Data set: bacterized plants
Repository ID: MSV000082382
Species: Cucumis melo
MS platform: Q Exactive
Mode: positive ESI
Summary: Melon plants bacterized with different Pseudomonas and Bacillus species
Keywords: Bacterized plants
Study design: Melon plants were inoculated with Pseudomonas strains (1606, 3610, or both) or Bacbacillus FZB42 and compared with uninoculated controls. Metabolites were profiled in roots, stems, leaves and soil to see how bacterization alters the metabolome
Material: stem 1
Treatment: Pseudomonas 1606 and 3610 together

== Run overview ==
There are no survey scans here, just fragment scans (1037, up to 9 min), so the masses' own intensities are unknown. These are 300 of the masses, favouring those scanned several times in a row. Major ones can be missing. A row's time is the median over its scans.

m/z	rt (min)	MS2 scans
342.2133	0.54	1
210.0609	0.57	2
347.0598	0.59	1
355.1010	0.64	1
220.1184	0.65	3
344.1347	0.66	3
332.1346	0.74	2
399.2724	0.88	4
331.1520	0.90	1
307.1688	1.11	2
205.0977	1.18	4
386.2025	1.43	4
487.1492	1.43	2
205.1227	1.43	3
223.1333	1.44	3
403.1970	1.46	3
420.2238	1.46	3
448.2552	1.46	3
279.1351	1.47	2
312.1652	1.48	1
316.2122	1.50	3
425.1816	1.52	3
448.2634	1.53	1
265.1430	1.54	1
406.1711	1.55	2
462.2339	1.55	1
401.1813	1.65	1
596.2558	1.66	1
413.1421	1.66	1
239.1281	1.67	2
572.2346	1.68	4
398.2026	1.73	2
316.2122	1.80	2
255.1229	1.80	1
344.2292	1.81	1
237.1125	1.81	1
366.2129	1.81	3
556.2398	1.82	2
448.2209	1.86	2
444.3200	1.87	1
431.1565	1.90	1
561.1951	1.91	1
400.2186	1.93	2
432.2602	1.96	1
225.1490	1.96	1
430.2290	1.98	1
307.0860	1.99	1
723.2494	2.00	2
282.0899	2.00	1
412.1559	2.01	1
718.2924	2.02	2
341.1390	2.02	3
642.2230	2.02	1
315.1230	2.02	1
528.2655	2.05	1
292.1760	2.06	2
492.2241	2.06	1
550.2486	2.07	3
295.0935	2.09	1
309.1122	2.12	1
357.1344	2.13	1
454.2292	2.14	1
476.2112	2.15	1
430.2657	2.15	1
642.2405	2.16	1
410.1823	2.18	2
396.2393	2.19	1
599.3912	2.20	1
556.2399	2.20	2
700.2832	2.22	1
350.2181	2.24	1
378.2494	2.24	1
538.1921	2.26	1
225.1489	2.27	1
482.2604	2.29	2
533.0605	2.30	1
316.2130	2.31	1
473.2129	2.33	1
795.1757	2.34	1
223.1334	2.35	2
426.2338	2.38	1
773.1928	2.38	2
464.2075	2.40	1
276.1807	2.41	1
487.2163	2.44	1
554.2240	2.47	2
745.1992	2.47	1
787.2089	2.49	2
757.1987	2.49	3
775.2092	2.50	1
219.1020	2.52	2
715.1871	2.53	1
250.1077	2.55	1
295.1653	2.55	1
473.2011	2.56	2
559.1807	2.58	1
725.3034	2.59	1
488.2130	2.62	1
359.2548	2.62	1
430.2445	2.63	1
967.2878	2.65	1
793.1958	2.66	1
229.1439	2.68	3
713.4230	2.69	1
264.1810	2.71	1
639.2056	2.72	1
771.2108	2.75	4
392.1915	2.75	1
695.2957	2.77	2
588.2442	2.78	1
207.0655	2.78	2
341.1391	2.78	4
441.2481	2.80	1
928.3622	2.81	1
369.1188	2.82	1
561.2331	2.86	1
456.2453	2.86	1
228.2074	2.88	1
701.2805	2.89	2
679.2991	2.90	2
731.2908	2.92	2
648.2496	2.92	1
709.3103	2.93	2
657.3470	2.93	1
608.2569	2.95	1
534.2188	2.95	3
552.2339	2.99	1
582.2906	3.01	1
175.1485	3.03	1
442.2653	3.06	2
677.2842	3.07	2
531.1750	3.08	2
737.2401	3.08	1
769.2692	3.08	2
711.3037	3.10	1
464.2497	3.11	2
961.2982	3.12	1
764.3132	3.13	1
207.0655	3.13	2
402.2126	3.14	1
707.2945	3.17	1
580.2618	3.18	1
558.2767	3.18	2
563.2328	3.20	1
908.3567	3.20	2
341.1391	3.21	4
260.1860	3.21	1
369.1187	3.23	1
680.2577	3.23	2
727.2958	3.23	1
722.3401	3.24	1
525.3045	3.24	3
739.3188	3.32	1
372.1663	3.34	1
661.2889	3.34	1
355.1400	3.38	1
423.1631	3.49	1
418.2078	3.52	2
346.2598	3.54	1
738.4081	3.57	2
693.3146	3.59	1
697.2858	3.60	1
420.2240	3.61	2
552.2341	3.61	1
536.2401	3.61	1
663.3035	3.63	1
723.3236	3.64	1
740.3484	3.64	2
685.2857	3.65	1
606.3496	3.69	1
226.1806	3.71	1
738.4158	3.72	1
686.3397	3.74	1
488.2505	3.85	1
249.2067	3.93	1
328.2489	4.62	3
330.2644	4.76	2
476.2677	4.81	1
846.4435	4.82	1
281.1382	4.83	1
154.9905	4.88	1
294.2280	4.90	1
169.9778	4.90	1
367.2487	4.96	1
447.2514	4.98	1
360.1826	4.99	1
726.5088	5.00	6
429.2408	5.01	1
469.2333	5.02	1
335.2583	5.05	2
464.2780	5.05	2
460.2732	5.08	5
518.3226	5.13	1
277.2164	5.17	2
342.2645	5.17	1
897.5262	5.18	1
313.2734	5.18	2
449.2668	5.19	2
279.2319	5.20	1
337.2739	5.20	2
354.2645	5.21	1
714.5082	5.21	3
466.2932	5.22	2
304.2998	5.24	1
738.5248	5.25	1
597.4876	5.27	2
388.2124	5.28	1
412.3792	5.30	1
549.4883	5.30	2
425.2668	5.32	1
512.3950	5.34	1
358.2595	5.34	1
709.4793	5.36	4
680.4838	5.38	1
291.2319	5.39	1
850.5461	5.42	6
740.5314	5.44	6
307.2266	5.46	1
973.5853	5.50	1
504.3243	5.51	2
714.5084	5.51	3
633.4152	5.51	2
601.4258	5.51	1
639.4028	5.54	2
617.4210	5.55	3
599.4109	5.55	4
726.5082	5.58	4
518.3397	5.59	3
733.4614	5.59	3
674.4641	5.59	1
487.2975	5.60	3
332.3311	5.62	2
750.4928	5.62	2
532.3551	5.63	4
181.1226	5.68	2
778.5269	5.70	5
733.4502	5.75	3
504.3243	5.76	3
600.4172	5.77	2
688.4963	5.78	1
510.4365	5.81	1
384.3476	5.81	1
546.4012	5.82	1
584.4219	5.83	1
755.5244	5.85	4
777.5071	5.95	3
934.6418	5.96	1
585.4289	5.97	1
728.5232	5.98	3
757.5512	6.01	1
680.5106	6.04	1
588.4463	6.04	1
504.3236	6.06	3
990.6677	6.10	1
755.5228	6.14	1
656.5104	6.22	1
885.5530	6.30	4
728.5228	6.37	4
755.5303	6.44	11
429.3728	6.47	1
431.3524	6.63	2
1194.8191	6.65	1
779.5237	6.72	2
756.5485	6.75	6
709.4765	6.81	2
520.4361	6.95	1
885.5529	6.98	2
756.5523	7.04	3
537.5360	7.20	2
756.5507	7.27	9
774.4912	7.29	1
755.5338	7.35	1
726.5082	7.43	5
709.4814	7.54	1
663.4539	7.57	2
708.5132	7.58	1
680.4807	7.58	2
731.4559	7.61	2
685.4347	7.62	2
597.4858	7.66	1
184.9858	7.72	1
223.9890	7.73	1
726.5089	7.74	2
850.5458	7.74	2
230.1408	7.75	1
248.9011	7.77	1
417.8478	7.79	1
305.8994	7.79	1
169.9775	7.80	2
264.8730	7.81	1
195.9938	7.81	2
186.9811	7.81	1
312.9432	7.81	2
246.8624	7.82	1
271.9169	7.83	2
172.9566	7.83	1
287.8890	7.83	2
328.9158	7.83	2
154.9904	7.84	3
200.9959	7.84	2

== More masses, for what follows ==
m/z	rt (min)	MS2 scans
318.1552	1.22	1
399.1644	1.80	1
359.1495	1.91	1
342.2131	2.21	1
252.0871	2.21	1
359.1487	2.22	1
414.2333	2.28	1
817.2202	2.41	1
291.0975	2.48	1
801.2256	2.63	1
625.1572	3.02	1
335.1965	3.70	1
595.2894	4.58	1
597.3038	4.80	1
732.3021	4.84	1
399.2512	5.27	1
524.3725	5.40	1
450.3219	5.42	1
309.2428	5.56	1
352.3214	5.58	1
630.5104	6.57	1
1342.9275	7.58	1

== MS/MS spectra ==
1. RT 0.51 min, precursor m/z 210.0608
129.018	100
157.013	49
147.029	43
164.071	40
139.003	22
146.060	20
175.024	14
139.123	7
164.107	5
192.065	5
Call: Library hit: Citric acid; C6H8O7; [M+NH4]+; C(=O)(O)CC(O)(CC(=O)O)C(=O)O.
Fragment ions: m/z 129.018 C5H5O4+; m/z 147.029 C5H7O5+ (loss of CH5NO2); m/z 157.013 C6H5O5+ (loss of 2 H2O + NH3); m/z 175.024 C6H7O6+ (loss of H2O + NH3)

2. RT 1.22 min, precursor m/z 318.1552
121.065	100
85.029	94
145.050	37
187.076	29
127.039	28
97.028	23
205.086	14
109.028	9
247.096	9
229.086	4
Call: Neutral formula C14H20O7 ([M+NH4]+); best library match Salidroside, SMILES OCC1OC(OCCc2ccc(O)cc2)C(O)C(O)C1O. Alternative with the same formula: 2-[4-(2-hydroxyethyl)phenoxy]-6-(hydroxymethyl)oxane-3,4,5-triol (OCCc1ccc(OC2OC(CO)C(O)C(O)C2O)cc1). (Organic oxygen compounds / Organooxygen compounds).
Fragment ions: m/z 85.029 C4H5O2+; m/z 97.028 C5H5O2+; m/z 109.028 C6H5O2+; m/z 121.065 C8H9O+; m/z 127.039 C6H7O3+; m/z 145.050 C6H9O4+; m/z 187.076 C12H11O2+; m/z 205.086 C12H13O3+; m/z 229.086 C14H13O3+

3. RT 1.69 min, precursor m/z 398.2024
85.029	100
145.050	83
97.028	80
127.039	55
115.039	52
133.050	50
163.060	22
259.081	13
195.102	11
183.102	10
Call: Tentatively C=C(C)CCOC1OC(COC2OCC(O)C(O)C2O)C(O)C(O)C1O or a related isomer (C16H28O10, [M+NH4]+). Class: Fatty Acyls.
Chance of each structure for C16H28O10 [M+NH4]+: C=C(C)CCOC1OC(COC2OCC(O)C(O)C2O)C(O)C(O)C1O 0.08; C=C(C)CCOC1OC(COC2OC(CO)C(O)C2O)C(O)C(O)C1O 0.05; CCC=CCOC1OC(COC2OCC(O)C(O)C2O)C(O)C(O)C1O 0.05; none of these 0.82
Fragment ions: m/z 85.029 C4H5O2+; m/z 97.028 C5H5O2+; m/z 115.039 C5H7O3+; m/z 127.039 C6H7O3+; m/z 133.050 C5H9O4+; m/z 145.050 C6H9O4+; m/z 163.060 C6H11O5+; m/z 183.102 C10H15O3+; m/z 195.102 C11H15O3+

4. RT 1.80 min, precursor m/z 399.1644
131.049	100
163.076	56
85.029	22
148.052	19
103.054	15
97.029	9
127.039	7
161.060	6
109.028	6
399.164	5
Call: Tentatively COc1cc(C=CCO)ccc1OC(CO)COC1OC(CO)C(O)C(O)C1O or a related isomer (C19H28O10, [M+H-H2O]+).
Chance of each structure for C19H28O10 [M+H-H2O]+: COc1cc(C=CCO)ccc1OC(CO)COC1OC(CO)C(O)C(O)C1O 0.14; COc1cc(C=CCOC(CO)COC2OC(CO)C(O)C(O)C2O)ccc1O 0.04; none of these 0.82
Fragment ions: m/z 85.029 C4H5O2+; m/z 97.029 C5H5O2+; m/z 103.054 C8H7+; m/z 109.028 C6H5O2+; m/z 127.039 C6H7O3+; m/z 131.049 C9H7O+; m/z 148.052 C9H8O2+•; m/z 161.060 C10H9O2+; m/z 163.076 C10H11O2+; m/z 399.164 C19H27O9+ (precursor)

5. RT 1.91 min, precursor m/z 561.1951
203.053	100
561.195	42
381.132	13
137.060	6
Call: C26H34O12, seen as [M+Na]+. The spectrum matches Tanegoside (Not validated), COc1cc(C2OCC(C(OC3OC(CO)C(O)C(O)C3O)c3ccc(O)c(OC)c3)C2CO)ccc1O (MSI level 2). Stereochemistry is not determined.
Fragment ions: m/z 137.060 C8H9O2+; m/z 203.053 C6H12NaO6+; m/z 381.132 C20H22NaO6+; m/z 561.195 C26H34NaO12+ (precursor)

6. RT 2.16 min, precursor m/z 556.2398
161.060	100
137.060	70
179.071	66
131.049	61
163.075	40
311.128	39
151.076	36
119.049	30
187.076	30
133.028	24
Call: Tentatively COc1cc(C(OC2OC(CO)C(O)C(O)C2O)C(CO)Oc2ccc(C=CCO)cc2OC)ccc1O or a related isomer (C26H34O12, [M+NH4]+).
Fragment ions: m/z 119.049 C8H7O+; m/z 131.049 C9H7O+; m/z 133.028 C8H5O2+; m/z 137.060 C8H9O2+; m/z 151.076 C9H11O2+; m/z 161.060 C10H9O2+; m/z 163.075 C10H11O2+; m/z 179.071 C10H11O3+; m/z 187.076 C12H11O2+

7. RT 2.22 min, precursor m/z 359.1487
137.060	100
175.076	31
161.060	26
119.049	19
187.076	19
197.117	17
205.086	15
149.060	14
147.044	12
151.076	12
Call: [M+H-H2O]+ of C20H24O7; best candidate, uncertain: COc1cc(C(O)C(CO)Oc2ccc(C=CCO)cc2OC)ccc1O.
Chance of each structure for C20H24O7 [M+H-H2O]+: COc1cc(C(O)C(CO)Oc2ccc(C=CCO)cc2OC)ccc1O 0.59; none of these 0.41
Fragment ions: m/z 119.049 C8H7O+; m/z 137.060 C8H9O2+; m/z 147.044 C9H7O2+; m/z 149.060 C9H9O2+; m/z 151.076 C9H11O2+; m/z 161.060 C10H9O2+; m/z 175.076 C11H11O2+; m/z 187.076 C12H11O2+; m/z 197.117 C11H17O3+; m/z 205.086 C12H13O3+

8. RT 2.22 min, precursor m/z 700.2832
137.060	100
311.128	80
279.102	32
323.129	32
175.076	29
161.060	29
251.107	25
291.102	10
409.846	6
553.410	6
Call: Tentatively COc1cc(C2Oc3c(OC)cc(C=CCOC4OC(CO)C(O)C(O)C4O)cc3C2CO)ccc1OC1OC(CO)C(O)C(O)C1O or a related isomer (C32H42O16, [M+NH4]+). Class: 2-arylbenzofuran flavonoids.
Fragment ions: m/z 137.060 C8H9O2+; m/z 161.060 C10H9O2+; m/z 175.076 C11H11O2+; m/z 251.107 C17H15O2+; m/z 279.102 C18H15O3+; m/z 291.102 C19H15O3+; m/z 311.128 C19H19O4+; m/z 323.129 C20H19O4+

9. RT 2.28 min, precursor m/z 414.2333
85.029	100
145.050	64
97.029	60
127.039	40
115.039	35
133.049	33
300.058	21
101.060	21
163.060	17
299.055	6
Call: Tentatively hexyl 6-O-pentopyranosylhexopyranoside, CCCCCCOC1OC(COC2OCC(O)C(O)C2O)C(O)C(O)C1O or a related isomer (C17H32O10, [M+NH4]+). Class: Fatty Acyls.
Chance of each structure for C17H32O10 [M+NH4]+: hexyl 6-O-pentopyranosylhexopyranoside, CCCCCCOC1OC(COC2OCC(O)C(O)C2O)C(O)C(O)C1O 0.42; 1-Hexanol arabinosylglucoside, CCCCCCOC1OC(COC2OC(CO)C(O)C2O)C(O)C(O)C1O 0.09; none of these 0.49
Fragment ions: m/z 85.029 C4H5O2+; m/z 97.029 C5H5O2+; m/z 101.060 C5H9O2+; m/z 115.039 C5H7O3+; m/z 127.039 C6H7O3+; m/z 133.049 C5H9O4+; m/z 145.050 C6H9O4+; m/z 163.060 C6H11O5+

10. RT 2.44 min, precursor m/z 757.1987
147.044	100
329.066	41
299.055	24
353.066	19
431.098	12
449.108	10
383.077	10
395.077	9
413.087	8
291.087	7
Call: [M+H]+ of C36H36O18. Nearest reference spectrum Isoorientin-2''-O-(6'''-(E)-P-coumaroyl)-glucoside, O=C(C=Cc1ccc(O)cc1)OCC1OC(OC2C(c3c(O)cc4oc(-c5ccc(O)c(O)c5)cc(=O)c4c3O)OC(CO)C(O)C2O)C(O)C(O)C1O; the fit is partial, so an isomer is as likely. Compound class: Phenylpropanoids and polyketides > Flavonoids.
Fragment ions: m/z 147.044 C9H7O2+; m/z 291.087 C15H15O6+; m/z 299.055 C16H11O6+; m/z 329.066 C17H13O7+; m/z 353.066 C19H13O7+; m/z 383.077 C20H15O8+; m/z 413.087 C21H17O9+; m/z 449.108 C21H21O11+

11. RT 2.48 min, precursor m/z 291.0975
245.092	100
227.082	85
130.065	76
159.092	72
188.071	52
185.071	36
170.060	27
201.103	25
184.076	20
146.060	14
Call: [M+H]+ of C14H14N2O5; best candidate, uncertain: Malonyltryptophan, O=C(O)CC(=O)NC(Cc1c[nH]c2ccccc12)C(=O)O. Class: Carboxylic acids and derivatives.
Chance of each structure for C14H14N2O5 [M+H]+: Malonyltryptophan, O=C(O)CC(=O)NC(Cc1c[nH]c2ccccc12)C(=O)O 0.68; none of these 0.32
Fragment ions: m/z 130.065 C9H8N+; m/z 146.060 C9H8NO+; m/z 159.092 C10H11N2+; m/z 170.060 C11H8NO+; m/z 184.076 C12H10NO+; m/z 185.071 C11H9N2O+; m/z 188.071 C11H10NO2+; m/z 201.103 C12H13N2O+ (loss of C2H2O4); m/z 227.082 C13H11N2O2+ (loss of CH2O2 + H2O); m/z 245.092 C13H13N2O3+ (loss of CH2O2)

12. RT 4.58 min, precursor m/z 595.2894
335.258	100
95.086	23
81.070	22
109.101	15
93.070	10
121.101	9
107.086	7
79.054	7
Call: Likely the lipid LPI 18:3 (C27H47O12P, [M+H]+).
Fragment ions: m/z 79.054 C6H7+; m/z 81.070 C6H9+; m/z 93.070 C7H9+; m/z 95.086 C7H11+; m/z 107.086 C8H11+; m/z 109.101 C8H13+; m/z 121.101 C9H13+; m/z 335.258 C21H35O3+

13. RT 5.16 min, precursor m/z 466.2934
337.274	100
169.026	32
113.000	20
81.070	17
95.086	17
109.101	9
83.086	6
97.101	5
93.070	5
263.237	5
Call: Tentatively CCCCCC=CCC=CCCCCCCCC(=O)OCC(O)COP(=O)(O)OC or a related isomer (C22H41O7P, [M+NH4]+). Class: Glycerophospholipids.
Fragment ions: m/z 81.070 C6H9+; m/z 83.086 C6H11+; m/z 93.070 C7H9+; m/z 95.086 C7H11+; m/z 97.101 C7H13+; m/z 109.101 C8H13+; m/z 113.000 CH6O4P+; m/z 169.026 C4H10O5P+; m/z 263.237 C18H31O+; m/z 337.274 C21H37O3+

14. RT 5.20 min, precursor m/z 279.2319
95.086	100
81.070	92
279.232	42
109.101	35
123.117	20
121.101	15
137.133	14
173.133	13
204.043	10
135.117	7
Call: Likely the lipid FA 18:3 (C18H30O2, [M+H]+).
Fragment ions: m/z 81.070 C6H9+; m/z 95.086 C7H11+; m/z 109.101 C8H13+; m/z 121.101 C9H13+; m/z 123.117 C9H15+; m/z 135.117 C10H15+; m/z 137.133 C10H17+; m/z 279.232 C18H31O2+ (precursor)

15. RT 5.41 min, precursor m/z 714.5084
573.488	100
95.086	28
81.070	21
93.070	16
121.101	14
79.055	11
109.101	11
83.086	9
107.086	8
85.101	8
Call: phosphatidylethanolamine; PE 34:3; C39H72NO8P; [M+H]+.
Fragment ions: m/z 79.055 C6H7+; m/z 81.070 C6H9+; m/z 83.086 C6H11+; m/z 85.101 C6H13+; m/z 93.070 C7H9+; m/z 95.086 C7H11+; m/z 107.086 C8H11+; m/z 109.101 C8H13+; m/z 121.101 C9H13+; m/z 573.488 C37H65O4+

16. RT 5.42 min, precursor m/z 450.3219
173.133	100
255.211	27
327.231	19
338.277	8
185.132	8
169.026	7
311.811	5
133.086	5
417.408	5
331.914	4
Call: Likely CC(C)c1ccc2c(c1)CCC1C(C)(C(=O)OCCOCCOCCO)CCCC21C (C26H40O5, [M+NH4]+).
Chance of each structure for C26H40O5 [M+NH4]+: CC(C)c1ccc2c(c1)CCC1C(C)(C(=O)OCCOCCOCCO)CCCC21C 0.74; none of these 0.26
Fragment ions: m/z 173.133 C13H17+; m/z 185.132 C14H17+; m/z 255.211 C19H27+ from *C1(C)CCCC2(C)c3ccc(C(C)C)cc3CCC12

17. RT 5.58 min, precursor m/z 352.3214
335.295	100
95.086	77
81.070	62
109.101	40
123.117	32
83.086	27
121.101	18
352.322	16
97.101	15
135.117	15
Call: A weak lead: FA 22:3, C22H38O2, [M+NH4]+.
Fragment ions: m/z 81.070 C6H9+; m/z 83.086 C6H11+; m/z 95.086 C7H11+; m/z 97.101 C7H13+; m/z 109.101 C8H13+; m/z 121.101 C9H13+; m/z 123.117 C9H15+; m/z 135.117 C10H15+; m/z 335.295 C22H39O2+ (loss of NH3); m/z 352.322 C22H42NO2+ (precursor)

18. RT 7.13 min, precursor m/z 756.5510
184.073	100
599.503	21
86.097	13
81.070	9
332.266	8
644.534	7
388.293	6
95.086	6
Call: Lipid: PC 34:3 (C42H78NO8P, [M+H]+).
Fragment ions: m/z 81.070 C6H9+; m/z 86.097 C5H12N+; m/z 95.086 C7H11+; m/z 184.073 C5H15NO4P+; m/z 599.503 C39H67O4+

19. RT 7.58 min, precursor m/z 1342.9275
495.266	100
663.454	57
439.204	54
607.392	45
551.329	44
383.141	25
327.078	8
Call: [2M+NH4]+ of C42H63O4P; best candidate, uncertain: Tris(2,4-di-tert-butylphenyl)phosphate, CC(C)(C)c1ccc(OP(=O)(Oc2ccc(C(C)(C)C)cc2C(C)(C)C)Oc2ccc(C(C)(C)C)cc2C(C)(C)C)c(C(C)(C)C)c1. Another ion of the same compound would help confirm this.
Fragment ions: m/z 327.078 C18H16O4P+; m/z 383.141 C22H24O4P+; m/z 439.204 C26H32O4P+

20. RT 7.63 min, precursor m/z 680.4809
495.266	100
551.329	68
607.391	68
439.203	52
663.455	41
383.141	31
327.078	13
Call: Appears at about the same time as scan 19, and together they fit one molecule, C42H63O4P, as [2M+NH4]+ there and [M+NH4]+ here. Likely Tris(2,4-di-tert-butylphenyl)phosphate, CC(C)(C)c1ccc(OP(=O)(Oc2ccc(C(C)(C)C)cc2C(C)(C)C)Oc2ccc(C(C)(C)C)cc2C(C)(C)C)c(C(C)(C)C)c1 (C42H63O4P, [M+NH4]+).
Chance of each structure for C42H63O4P [M+NH4]+: Tris(2,4-di-tert-butylphenyl)phosphate, CC(C)(C)c1ccc(OP(=O)(Oc2ccc(C(C)(C)C)cc2C(C)(C)C)Oc2ccc(C(C)(C)C)cc2C(C)(C)C)c(C(C)(C)C)c1 0.84; none of these 0.16
Fragment ions: m/z 327.078 C18H16O4P+; m/z 383.141 C22H24O4P+; m/z 439.203 C26H32O4P+; m/z 495.266 C30H40O4P+; m/z 551.329 C34H48O4P+; m/z 607.391 C38H56O4P+ (loss of C4H11N); m/z 663.455 C42H64O4P+ (loss of NH3)

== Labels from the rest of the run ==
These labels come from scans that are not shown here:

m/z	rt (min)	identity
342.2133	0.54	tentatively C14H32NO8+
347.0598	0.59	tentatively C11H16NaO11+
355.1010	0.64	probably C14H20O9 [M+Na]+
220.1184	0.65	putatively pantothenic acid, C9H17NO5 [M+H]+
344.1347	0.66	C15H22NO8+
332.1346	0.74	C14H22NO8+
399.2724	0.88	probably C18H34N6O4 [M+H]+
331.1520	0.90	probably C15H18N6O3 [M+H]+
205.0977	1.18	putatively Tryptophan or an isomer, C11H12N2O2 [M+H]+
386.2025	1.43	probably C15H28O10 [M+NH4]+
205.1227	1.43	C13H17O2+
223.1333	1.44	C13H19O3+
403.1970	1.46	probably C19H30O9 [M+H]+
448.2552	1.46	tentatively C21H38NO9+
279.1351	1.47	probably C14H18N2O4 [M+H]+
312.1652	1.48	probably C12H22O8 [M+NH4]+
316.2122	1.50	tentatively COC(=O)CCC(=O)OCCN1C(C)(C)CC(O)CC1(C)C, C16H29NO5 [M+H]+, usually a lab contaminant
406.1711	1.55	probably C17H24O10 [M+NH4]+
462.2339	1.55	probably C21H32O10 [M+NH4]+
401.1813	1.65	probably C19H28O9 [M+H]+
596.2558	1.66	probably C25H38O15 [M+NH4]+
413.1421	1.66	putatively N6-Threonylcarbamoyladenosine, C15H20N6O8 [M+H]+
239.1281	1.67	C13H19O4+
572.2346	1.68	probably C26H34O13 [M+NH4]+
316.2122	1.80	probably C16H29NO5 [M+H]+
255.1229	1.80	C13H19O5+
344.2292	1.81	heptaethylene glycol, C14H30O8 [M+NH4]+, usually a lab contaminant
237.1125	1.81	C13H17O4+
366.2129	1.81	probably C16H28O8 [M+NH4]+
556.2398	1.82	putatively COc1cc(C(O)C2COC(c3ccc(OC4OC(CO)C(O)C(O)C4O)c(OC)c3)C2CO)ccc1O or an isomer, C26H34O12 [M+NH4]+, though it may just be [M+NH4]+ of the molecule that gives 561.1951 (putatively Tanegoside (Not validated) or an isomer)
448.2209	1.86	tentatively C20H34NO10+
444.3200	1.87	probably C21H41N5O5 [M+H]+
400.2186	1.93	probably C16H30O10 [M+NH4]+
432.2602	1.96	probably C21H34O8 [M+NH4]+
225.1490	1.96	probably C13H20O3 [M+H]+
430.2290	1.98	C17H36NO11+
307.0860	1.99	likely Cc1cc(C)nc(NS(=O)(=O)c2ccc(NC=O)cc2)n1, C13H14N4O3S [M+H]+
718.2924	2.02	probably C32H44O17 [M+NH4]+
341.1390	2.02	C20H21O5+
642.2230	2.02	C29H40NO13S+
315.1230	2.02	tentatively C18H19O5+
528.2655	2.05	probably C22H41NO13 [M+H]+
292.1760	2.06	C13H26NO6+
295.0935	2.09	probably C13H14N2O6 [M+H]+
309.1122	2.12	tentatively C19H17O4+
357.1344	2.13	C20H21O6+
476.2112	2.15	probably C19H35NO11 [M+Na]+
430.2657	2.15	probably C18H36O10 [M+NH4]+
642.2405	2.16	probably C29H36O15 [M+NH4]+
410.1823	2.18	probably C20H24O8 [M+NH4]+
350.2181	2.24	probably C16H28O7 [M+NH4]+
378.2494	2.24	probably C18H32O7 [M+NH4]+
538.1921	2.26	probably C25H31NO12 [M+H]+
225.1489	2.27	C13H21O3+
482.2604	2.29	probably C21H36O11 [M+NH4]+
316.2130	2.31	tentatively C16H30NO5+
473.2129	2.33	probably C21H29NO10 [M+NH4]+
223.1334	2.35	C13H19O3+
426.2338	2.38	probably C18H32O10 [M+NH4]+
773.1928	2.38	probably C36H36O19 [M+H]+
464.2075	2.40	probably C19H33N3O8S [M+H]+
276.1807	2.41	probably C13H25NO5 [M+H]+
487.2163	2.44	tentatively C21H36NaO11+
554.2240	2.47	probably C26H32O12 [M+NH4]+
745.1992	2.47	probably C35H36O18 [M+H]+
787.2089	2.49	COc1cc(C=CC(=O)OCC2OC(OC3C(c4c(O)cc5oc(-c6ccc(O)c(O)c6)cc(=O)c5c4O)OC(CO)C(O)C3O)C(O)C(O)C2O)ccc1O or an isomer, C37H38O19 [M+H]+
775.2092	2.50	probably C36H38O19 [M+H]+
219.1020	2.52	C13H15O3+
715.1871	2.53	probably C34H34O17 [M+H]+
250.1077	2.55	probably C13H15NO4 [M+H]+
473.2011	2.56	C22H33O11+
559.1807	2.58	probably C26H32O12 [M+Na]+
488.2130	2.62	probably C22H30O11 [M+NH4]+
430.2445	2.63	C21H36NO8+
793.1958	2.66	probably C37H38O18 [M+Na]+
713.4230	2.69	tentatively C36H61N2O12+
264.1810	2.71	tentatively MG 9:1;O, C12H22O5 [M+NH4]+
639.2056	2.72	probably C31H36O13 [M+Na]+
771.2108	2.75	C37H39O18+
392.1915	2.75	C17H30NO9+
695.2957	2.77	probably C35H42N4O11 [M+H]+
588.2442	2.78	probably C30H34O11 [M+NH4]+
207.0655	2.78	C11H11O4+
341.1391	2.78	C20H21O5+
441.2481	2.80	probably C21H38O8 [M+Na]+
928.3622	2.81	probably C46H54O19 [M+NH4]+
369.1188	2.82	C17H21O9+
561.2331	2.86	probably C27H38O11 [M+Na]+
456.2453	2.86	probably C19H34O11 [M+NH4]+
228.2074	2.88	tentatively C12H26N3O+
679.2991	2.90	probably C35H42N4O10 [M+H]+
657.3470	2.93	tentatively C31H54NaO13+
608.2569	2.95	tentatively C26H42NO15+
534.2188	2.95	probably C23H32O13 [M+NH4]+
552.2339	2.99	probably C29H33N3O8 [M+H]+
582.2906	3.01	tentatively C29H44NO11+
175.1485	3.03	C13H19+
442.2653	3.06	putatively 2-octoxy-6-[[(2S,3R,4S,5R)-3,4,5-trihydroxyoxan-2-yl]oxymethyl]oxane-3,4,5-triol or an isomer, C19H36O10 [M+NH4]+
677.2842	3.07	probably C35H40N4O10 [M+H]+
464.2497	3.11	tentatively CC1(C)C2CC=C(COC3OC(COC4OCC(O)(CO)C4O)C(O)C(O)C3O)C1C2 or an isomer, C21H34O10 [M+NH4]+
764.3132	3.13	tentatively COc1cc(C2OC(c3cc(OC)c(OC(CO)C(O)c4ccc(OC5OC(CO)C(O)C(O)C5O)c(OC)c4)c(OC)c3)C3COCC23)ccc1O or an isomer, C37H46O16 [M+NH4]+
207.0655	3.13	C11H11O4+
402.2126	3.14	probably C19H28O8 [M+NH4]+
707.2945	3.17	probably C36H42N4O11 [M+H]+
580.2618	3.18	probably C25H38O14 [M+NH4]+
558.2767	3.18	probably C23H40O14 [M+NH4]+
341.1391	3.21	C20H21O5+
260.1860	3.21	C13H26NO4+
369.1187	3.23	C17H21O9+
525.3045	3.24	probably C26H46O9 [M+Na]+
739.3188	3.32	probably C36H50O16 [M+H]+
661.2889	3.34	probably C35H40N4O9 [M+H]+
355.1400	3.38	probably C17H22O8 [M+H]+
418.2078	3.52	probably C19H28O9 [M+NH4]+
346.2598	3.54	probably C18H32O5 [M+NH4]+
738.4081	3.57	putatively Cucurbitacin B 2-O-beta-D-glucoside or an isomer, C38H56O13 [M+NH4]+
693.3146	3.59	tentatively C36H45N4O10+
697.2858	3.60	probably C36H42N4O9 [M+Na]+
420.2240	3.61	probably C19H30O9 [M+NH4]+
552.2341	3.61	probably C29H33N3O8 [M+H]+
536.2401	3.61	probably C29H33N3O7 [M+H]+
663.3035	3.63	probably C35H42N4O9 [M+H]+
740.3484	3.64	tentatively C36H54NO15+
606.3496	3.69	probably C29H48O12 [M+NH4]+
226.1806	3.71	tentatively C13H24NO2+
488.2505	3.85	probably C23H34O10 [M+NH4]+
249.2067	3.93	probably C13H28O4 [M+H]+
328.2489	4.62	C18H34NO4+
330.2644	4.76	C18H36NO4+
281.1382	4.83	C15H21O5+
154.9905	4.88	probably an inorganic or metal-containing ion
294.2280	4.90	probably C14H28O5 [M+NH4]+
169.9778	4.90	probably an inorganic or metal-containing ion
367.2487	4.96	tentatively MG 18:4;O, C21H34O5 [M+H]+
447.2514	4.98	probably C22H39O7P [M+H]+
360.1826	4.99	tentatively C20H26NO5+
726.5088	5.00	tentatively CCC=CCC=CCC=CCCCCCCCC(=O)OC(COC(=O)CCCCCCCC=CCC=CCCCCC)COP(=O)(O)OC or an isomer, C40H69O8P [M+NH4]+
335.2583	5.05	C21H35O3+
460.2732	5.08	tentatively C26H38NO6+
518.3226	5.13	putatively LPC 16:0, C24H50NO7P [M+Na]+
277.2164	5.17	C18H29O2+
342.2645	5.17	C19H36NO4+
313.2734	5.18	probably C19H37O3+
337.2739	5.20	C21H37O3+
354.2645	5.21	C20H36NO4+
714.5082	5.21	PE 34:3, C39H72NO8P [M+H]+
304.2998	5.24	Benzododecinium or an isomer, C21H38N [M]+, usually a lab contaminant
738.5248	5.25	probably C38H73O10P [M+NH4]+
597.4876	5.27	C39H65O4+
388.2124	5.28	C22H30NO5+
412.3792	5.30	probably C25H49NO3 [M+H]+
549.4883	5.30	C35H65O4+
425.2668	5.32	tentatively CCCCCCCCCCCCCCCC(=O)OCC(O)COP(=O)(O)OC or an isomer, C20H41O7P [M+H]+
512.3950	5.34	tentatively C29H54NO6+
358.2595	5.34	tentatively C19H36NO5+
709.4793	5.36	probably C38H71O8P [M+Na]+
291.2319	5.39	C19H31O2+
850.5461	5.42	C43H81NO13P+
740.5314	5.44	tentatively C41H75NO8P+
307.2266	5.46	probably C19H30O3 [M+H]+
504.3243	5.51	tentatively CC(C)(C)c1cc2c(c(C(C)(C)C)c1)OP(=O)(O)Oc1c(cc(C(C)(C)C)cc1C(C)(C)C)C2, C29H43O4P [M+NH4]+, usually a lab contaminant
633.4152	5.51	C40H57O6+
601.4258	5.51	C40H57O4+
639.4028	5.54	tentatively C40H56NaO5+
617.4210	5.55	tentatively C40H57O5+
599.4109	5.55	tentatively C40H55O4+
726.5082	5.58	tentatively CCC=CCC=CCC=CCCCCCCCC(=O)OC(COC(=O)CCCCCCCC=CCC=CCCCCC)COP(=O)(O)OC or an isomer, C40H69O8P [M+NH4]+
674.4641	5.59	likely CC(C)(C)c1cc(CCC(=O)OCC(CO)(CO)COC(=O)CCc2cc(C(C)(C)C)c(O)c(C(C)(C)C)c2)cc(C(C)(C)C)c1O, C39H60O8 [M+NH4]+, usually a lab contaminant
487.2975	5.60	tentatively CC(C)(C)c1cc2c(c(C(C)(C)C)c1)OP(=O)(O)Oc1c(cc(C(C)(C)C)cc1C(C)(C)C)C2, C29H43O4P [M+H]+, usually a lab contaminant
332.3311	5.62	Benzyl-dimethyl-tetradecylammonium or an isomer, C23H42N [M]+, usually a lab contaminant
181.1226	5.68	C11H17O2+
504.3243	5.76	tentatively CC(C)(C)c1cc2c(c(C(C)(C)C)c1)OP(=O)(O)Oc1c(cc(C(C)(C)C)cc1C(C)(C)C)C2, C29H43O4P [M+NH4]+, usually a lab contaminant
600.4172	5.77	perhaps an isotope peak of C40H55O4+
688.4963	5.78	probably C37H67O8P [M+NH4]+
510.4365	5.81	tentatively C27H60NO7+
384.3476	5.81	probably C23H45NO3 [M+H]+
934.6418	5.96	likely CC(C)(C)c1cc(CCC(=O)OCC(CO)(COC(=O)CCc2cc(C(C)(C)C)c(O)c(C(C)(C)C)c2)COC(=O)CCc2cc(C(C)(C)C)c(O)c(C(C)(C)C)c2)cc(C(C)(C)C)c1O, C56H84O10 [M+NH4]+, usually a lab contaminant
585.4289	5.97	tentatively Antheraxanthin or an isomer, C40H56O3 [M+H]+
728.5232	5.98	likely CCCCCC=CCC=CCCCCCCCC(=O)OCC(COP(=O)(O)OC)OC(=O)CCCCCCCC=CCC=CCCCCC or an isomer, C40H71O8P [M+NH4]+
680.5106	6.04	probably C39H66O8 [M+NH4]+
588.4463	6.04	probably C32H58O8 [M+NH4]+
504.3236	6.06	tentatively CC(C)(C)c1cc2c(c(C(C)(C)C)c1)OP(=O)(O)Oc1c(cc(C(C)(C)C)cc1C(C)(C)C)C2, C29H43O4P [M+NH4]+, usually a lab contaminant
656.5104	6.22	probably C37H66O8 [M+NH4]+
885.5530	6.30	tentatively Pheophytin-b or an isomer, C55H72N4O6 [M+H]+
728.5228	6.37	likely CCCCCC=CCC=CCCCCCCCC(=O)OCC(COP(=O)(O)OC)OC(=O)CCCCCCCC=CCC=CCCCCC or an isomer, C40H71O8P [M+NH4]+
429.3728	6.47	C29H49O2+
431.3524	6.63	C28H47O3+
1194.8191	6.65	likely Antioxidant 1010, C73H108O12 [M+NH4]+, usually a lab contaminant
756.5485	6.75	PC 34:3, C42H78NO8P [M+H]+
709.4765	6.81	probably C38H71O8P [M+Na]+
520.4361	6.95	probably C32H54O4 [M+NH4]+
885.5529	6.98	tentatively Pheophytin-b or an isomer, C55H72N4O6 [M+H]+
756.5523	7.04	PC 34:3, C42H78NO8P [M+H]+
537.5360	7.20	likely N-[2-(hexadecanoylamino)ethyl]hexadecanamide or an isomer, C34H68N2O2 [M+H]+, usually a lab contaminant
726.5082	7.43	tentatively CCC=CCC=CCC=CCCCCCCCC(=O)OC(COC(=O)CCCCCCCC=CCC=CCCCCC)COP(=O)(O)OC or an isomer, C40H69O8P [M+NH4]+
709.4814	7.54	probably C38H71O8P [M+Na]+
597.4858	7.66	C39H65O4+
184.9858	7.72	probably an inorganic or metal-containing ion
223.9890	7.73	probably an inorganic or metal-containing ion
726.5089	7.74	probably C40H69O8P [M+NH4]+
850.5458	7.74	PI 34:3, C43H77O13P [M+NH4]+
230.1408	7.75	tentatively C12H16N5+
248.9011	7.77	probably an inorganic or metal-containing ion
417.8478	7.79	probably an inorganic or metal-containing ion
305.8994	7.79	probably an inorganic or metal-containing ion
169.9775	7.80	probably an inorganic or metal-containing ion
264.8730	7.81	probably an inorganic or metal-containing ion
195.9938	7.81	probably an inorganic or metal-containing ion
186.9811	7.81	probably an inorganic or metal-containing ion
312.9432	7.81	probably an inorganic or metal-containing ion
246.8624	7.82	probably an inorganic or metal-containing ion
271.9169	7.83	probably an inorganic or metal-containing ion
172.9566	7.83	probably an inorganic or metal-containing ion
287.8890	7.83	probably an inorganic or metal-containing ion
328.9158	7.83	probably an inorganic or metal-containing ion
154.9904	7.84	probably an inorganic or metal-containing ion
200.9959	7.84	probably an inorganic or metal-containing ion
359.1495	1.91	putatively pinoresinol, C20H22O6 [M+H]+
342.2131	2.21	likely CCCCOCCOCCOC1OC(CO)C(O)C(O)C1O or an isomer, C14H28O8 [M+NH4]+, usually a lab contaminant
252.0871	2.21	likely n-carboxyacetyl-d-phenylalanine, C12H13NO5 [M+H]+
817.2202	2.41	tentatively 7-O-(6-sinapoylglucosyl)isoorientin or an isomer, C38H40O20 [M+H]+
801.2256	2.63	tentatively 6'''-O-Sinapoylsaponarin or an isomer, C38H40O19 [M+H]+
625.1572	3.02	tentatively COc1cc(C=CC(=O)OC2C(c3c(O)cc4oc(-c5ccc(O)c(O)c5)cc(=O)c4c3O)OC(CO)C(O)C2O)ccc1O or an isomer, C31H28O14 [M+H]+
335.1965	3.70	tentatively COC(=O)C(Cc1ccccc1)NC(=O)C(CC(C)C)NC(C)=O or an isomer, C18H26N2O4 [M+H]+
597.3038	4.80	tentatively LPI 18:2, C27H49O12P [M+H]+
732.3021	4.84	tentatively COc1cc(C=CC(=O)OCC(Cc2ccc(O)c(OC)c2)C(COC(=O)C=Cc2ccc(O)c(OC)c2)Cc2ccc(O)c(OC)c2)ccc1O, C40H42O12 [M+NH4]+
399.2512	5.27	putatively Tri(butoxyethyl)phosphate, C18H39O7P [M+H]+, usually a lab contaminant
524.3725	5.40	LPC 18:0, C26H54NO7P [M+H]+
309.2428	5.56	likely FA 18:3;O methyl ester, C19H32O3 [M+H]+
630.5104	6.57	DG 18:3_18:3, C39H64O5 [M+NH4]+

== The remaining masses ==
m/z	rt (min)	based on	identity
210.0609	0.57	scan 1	putatively Citric acid, C6H8O7 [M+NH4]+
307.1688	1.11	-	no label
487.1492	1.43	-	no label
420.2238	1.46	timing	probably [M+NH4]+ of the molecule that gives 403.1970 (C19H30O9)
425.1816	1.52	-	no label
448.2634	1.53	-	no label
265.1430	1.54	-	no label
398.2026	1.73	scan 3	tentatively C=C(C)CCOC1OC(COC2OCC(O)C(O)C2O)C(O)C(O)C1O or an isomer, C16H28O10 [M+NH4]+
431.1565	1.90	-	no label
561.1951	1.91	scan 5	putatively Tanegoside (Not validated) or an isomer, C26H34O12 [M+Na]+
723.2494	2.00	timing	probably [M+Na]+ of the molecule that gives 718.2924 (C32H44O17)
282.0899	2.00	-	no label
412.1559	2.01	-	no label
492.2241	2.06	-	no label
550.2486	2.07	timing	probably [M+Na]+ of the molecule that gives 528.2655 (C22H41NO13)
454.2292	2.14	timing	probably [M+H]+ of the molecule that gives 476.2112 (C19H35NO11)
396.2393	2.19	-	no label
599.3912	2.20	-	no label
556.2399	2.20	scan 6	tentatively COc1cc(C(OC2OC(CO)C(O)C(O)C2O)C(CO)Oc2ccc(C=CCO)cc2OC)ccc1O or an isomer, C26H34O12 [M+NH4]+
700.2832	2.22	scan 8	tentatively COc1cc(C2Oc3c(OC)cc(C=CCOC4OC(CO)C(O)C(O)C4O)cc3C2CO)ccc1OC1OC(CO)C(O)C(O)C1O or an isomer, C32H42O16 [M+NH4]+
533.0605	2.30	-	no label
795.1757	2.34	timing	probably [M+Na]+ of the molecule that gives 773.1928 (C36H36O19)
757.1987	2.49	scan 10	tentatively Isoorientin-2''-O-(6'''-(E)-P-coumaroyl)-glucoside or an isomer, C36H36O18 [M+H]+
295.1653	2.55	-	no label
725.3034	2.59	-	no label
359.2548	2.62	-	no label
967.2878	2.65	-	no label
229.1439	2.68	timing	probably [M+H-H2O]+ of the molecule that gives 264.1810 (tentatively MG 9:1;O)
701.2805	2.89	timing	probably [M+Na]+ of the molecule that gives 679.2991 (C35H42N4O10)
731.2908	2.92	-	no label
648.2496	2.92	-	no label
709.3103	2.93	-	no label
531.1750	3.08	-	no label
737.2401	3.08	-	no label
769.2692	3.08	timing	probably [M+Na]+ of the molecule that gives 764.3132 (C37H46O16)
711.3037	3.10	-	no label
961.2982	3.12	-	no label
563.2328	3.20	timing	probably [M+Na]+ of the molecule that gives 558.2767 (C23H40O14)
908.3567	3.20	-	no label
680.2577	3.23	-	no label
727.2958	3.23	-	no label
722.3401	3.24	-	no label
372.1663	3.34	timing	probably [M+NH4]+ of the molecule that gives 355.1400 (C17H22O8)
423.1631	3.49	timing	probably [M+Na]+ of the molecule that gives 418.2078 (C19H28O9)
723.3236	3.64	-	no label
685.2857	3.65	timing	probably [M+Na]+ of the molecule that gives 663.3035 (C35H42N4O9)
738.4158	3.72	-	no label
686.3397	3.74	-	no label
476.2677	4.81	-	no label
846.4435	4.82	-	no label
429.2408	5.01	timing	probably [M+H-H2O]+ of the molecule that gives 447.2514 (C22H39O7P)
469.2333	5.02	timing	probably [M+Na]+ of the molecule that gives 447.2514 (C22H39O7P)
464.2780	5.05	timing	probably [M+NH4]+ of the molecule that gives 447.2514 (C22H39O7P)
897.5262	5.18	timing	probably [2M+H]+ of the molecule that gives 466.2932 (tentatively CCCCCC=CCC=CCCCCCCCC(=O)OCC(O)COP(=O)(O)OC or an isomer)
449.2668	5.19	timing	probably [M+H]+ of the molecule that gives 466.2932 (tentatively CCCCCC=CCC=CCCCCCCCC(=O)OCC(O)COP(=O)(O)OC or an isomer)
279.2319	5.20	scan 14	likely FA 18:3, C18H30O2 [M+H]+
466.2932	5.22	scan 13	tentatively CCCCCC=CCC=CCCCCCCCC(=O)OCC(O)COP(=O)(O)OC or an isomer, C22H41O7P [M+NH4]+
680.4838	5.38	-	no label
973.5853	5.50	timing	probably [2M+H]+ of the molecule that gives 504.3243 (C29H43O4P), usually a lab contaminant
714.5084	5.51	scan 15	PE 34:3, C39H72NO8P [M+H]+
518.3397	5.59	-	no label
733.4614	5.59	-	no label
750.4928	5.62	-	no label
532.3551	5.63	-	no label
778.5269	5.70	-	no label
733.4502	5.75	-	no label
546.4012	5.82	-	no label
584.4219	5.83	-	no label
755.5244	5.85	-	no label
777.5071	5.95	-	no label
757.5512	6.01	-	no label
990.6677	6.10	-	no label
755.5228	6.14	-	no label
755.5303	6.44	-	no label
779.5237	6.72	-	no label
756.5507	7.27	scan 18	PC 34:3, C42H78NO8P [M+H]+
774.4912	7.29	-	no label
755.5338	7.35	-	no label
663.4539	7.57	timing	probably [M+H]+ of the molecule that gives 680.4807 (likely Tris(2,4-di-tert-butylphenyl)phosphate), usually a lab contaminant
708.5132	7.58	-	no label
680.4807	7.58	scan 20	likely Tris(2,4-di-tert-butylphenyl)phosphate, C42H63O4P [M+NH4]+, usually a lab contaminant
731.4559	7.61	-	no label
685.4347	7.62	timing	probably [M+Na]+ of the molecule that gives 680.4807 (likely Tris(2,4-di-tert-butylphenyl)phosphate), usually a lab contaminant
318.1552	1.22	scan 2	putatively Salidroside or an isomer, C14H20O7 [M+NH4]+
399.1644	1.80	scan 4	tentatively COc1cc(C=CCO)ccc1OC(CO)COC1OC(CO)C(O)C(O)C1O or an isomer, C19H28O10 [M+H-H2O]+
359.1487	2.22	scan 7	tentatively COc1cc(C(O)C(CO)Oc2ccc(C=CCO)cc2OC)ccc1O, C20H24O7 [M+H-H2O]+
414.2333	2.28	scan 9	tentatively hexyl 6-O-pentopyranosylhexopyranoside or an isomer, C17H32O10 [M+NH4]+
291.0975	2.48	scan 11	tentatively Malonyltryptophan, C14H14N2O5 [M+H]+
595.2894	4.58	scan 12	likely LPI 18:3, C27H47O12P [M+H]+
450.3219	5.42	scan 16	likely CC(C)c1ccc2c(c1)CCC1C(C)(C(=O)OCCOCCOCCO)CCCC21C, C26H40O5 [M+NH4]+, usually a lab contaminant
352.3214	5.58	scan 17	tentatively FA 22:3, C22H38O2 [M+NH4]+
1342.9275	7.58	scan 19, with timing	probably [2M+NH4]+ of the molecule that gives 680.4807 (likely Tris(2,4-di-tert-butylphenyl)phosphate), usually a lab contaminant

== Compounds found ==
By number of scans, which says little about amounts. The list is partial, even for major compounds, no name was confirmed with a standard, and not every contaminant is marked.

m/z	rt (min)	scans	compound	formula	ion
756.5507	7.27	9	PC 34:3	C42H78NO8P	[M+H]+
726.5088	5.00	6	tentatively CCC=CCC=CCC=CCCCCCCCC(=O)OC(COC(=O)CCCCCCCC=CCC=CCCCCC)COP(=O)(O)OC or an isomer	C40H69O8P	[M+NH4]+
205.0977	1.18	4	putatively Tryptophan or an isomer	C11H12N2O2	[M+H]+
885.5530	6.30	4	tentatively Pheophytin-b or an isomer	C55H72N4O6	[M+H]+
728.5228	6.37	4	likely CCCCCC=CCC=CCCCCCCCC(=O)OCC(COP(=O)(O)OC)OC(=O)CCCCCCCC=CCC=CCCCCC or an isomer	C40H71O8P	[M+NH4]+
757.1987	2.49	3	tentatively Isoorientin-2''-O-(6'''-(E)-P-coumaroyl)-glucoside or an isomer	C36H36O18	[M+H]+
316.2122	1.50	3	tentatively COC(=O)CCC(=O)OCCN1C(C)(C)CC(O)CC1(C)C, usually a lab contaminant	C16H29NO5	[M+H]+
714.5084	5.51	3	PE 34:3	C39H72NO8P	[M+H]+
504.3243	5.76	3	tentatively CC(C)(C)c1cc2c(c(C(C)(C)C)c1)OP(=O)(O)Oc1c(cc(C(C)(C)C)cc1C(C)(C)C)C2, usually a lab contaminant	C29H43O4P	[M+NH4]+
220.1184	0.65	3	putatively pantothenic acid	C9H17NO5	[M+H]+
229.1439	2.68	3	tentatively MG 9:1;O	C12H22O5	probably [M+H-H2O]+
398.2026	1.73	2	tentatively C=C(C)CCOC1OC(COC2OCC(O)C(O)C2O)C(O)C(O)C1O or an isomer	C16H28O10	[M+NH4]+
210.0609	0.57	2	putatively Citric acid	C6H8O7	[M+NH4]+
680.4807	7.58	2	likely Tris(2,4-di-tert-butylphenyl)phosphate, usually a lab contaminant	C42H63O4P	[M+NH4]+
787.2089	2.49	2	COc1cc(C=CC(=O)OCC2OC(OC3C(c4c(O)cc5oc(-c6ccc(O)c(O)c6)cc(=O)c5c4O)OC(CO)C(O)C3O)C(O)C(O)C2O)ccc1O or an isomer	C37H38O19	[M+H]+
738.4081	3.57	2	putatively Cucurbitacin B 2-O-beta-D-glucoside or an isomer	C38H56O13	[M+NH4]+
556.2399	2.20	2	tentatively COc1cc(C(OC2OC(CO)C(O)C(O)C2O)C(CO)Oc2ccc(C=CCO)cc2OC)ccc1O or an isomer	C26H34O12	[M+NH4]+
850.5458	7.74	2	PI 34:3	C43H77O13P	[M+NH4]+
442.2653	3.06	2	putatively 2-octoxy-6-[[(2S,3R,4S,5R)-3,4,5-trihydroxyoxan-2-yl]oxymethyl]oxane-3,4,5-triol or an isomer	C19H36O10	[M+NH4]+
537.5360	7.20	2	likely N-[2-(hexadecanoylamino)ethyl]hexadecanamide or an isomer, usually a lab contaminant	C34H68N2O2	[M+H]+
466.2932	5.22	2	tentatively CCCCCC=CCC=CCCCCCCCC(=O)OCC(O)COP(=O)(O)OC or an isomer	C22H41O7P	[M+NH4]+
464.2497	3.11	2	tentatively CC1(C)C2CC=C(COC3OC(COC4OCC(O)(CO)C4O)C(O)C(O)C3O)C1C2 or an isomer	C21H34O10	[M+NH4]+
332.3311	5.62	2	Benzyl-dimethyl-tetradecylammonium or an isomer, usually a lab contaminant	C23H42N	[M]+
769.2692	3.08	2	tentatively COc1cc(C2OC(c3cc(OC)c(OC(CO)C(O)c4ccc(OC5OC(CO)C(O)C(O)C5O)c(OC)c4)c(OC)c3)C3COCC23)ccc1O or an isomer	C37H46O16	probably [M+Na]+
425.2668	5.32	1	tentatively CCCCCCCCCCCCCCCC(=O)OCC(O)COP(=O)(O)OC or an isomer	C20H41O7P	[M+H]+
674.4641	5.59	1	likely CC(C)(C)c1cc(CCC(=O)OCC(CO)(CO)COC(=O)CCc2cc(C(C)(C)C)c(O)c(C(C)(C)C)c2)cc(C(C)(C)C)c1O, usually a lab contaminant	C39H60O8	[M+NH4]+
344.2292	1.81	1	heptaethylene glycol, usually a lab contaminant	C14H30O8	[M+NH4]+
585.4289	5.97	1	tentatively Antheraxanthin or an isomer	C40H56O3	[M+H]+
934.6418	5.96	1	likely CC(C)(C)c1cc(CCC(=O)OCC(CO)(COC(=O)CCc2cc(C(C)(C)C)c(O)c(C(C)(C)C)c2)COC(=O)CCc2cc(C(C)(C)C)c(O)c(C(C)(C)C)c2)cc(C(C)(C)C)c1O, usually a lab contaminant	C56H84O10	[M+NH4]+
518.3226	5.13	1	putatively LPC 16:0	C24H50NO7P	[M+Na]+
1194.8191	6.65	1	likely Antioxidant 1010, usually a lab contaminant	C73H108O12	[M+NH4]+
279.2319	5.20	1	likely FA 18:3	C18H30O2	[M+H]+
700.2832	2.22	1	tentatively COc1cc(C2Oc3c(OC)cc(C=CCOC4OC(CO)C(O)C(O)C4O)cc3C2CO)ccc1OC1OC(CO)C(O)C(O)C1O or an isomer	C32H42O16	[M+NH4]+
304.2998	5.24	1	Benzododecinium or an isomer, usually a lab contaminant	C21H38N	[M]+
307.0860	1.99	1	likely Cc1cc(C)nc(NS(=O)(=O)c2ccc(NC=O)cc2)n1	C13H14N4O3S	[M+H]+
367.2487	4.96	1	tentatively MG 18:4;O	C21H34O5	[M+H]+
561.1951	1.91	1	putatively Tanegoside (Not validated) or an isomer	C26H34O12	[M+Na]+
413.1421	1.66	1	putatively N6-Threonylcarbamoyladenosine	C15H20N6O8	[M+H]+
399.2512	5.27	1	putatively Tri(butoxyethyl)phosphate, usually a lab contaminant	C18H39O7P	[M+H]+
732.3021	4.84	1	tentatively COc1cc(C=CC(=O)OCC(Cc2ccc(O)c(OC)c2)C(COC(=O)C=Cc2ccc(O)c(OC)c2)Cc2ccc(O)c(OC)c2)ccc1O	C40H42O12	[M+NH4]+
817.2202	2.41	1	tentatively 7-O-(6-sinapoylglucosyl)isoorientin or an isomer	C38H40O20	[M+H]+
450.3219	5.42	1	likely CC(C)c1ccc2c(c1)CCC1C(C)(C(=O)OCCOCCOCCO)CCCC21C, usually a lab contaminant	C26H40O5	[M+NH4]+
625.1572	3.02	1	tentatively COc1cc(C=CC(=O)OC2C(c3c(O)cc4oc(-c5ccc(O)c(O)c5)cc(=O)c4c3O)OC(CO)C(O)C2O)ccc1O or an isomer	C31H28O14	[M+H]+
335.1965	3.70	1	tentatively COC(=O)C(Cc1ccccc1)NC(=O)C(CC(C)C)NC(C)=O or an isomer	C18H26N2O4	[M+H]+
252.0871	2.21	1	likely n-carboxyacetyl-d-phenylalanine	C12H13NO5	[M+H]+
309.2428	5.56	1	likely FA 18:3;O methyl ester	C19H32O3	[M+H]+
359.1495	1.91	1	putatively pinoresinol	C20H22O6	[M+H]+
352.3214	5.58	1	tentatively FA 22:3	C22H38O2	[M+NH4]+
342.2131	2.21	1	likely CCCCOCCOCCOC1OC(CO)C(O)C(O)C1O or an isomer, usually a lab contaminant	C14H28O8	[M+NH4]+
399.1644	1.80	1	tentatively COc1cc(C=CCO)ccc1OC(CO)COC1OC(CO)C(O)C(O)C1O or an isomer	C19H28O10	[M+H-H2O]+
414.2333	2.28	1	tentatively hexyl 6-O-pentopyranosylhexopyranoside or an isomer	C17H32O10	[M+NH4]+
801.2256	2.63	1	tentatively 6'''-O-Sinapoylsaponarin or an isomer	C38H40O19	[M+H]+
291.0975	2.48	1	tentatively Malonyltryptophan	C14H14N2O5	[M+H]+
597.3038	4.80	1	tentatively LPI 18:2	C27H49O12P	[M+H]+
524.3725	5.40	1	LPC 18:0	C26H54NO7P	[M+H]+
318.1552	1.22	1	putatively Salidroside or an isomer	C14H20O7	[M+NH4]+
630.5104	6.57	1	DG 18:3_18:3	C39H64O5	[M+NH4]+
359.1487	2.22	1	tentatively COc1cc(C(O)C(CO)Oc2ccc(C=CCO)cc2OC)ccc1O	C20H24O7	[M+H-H2O]+
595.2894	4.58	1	likely LPI 18:3	C27H47O12P	[M+H]+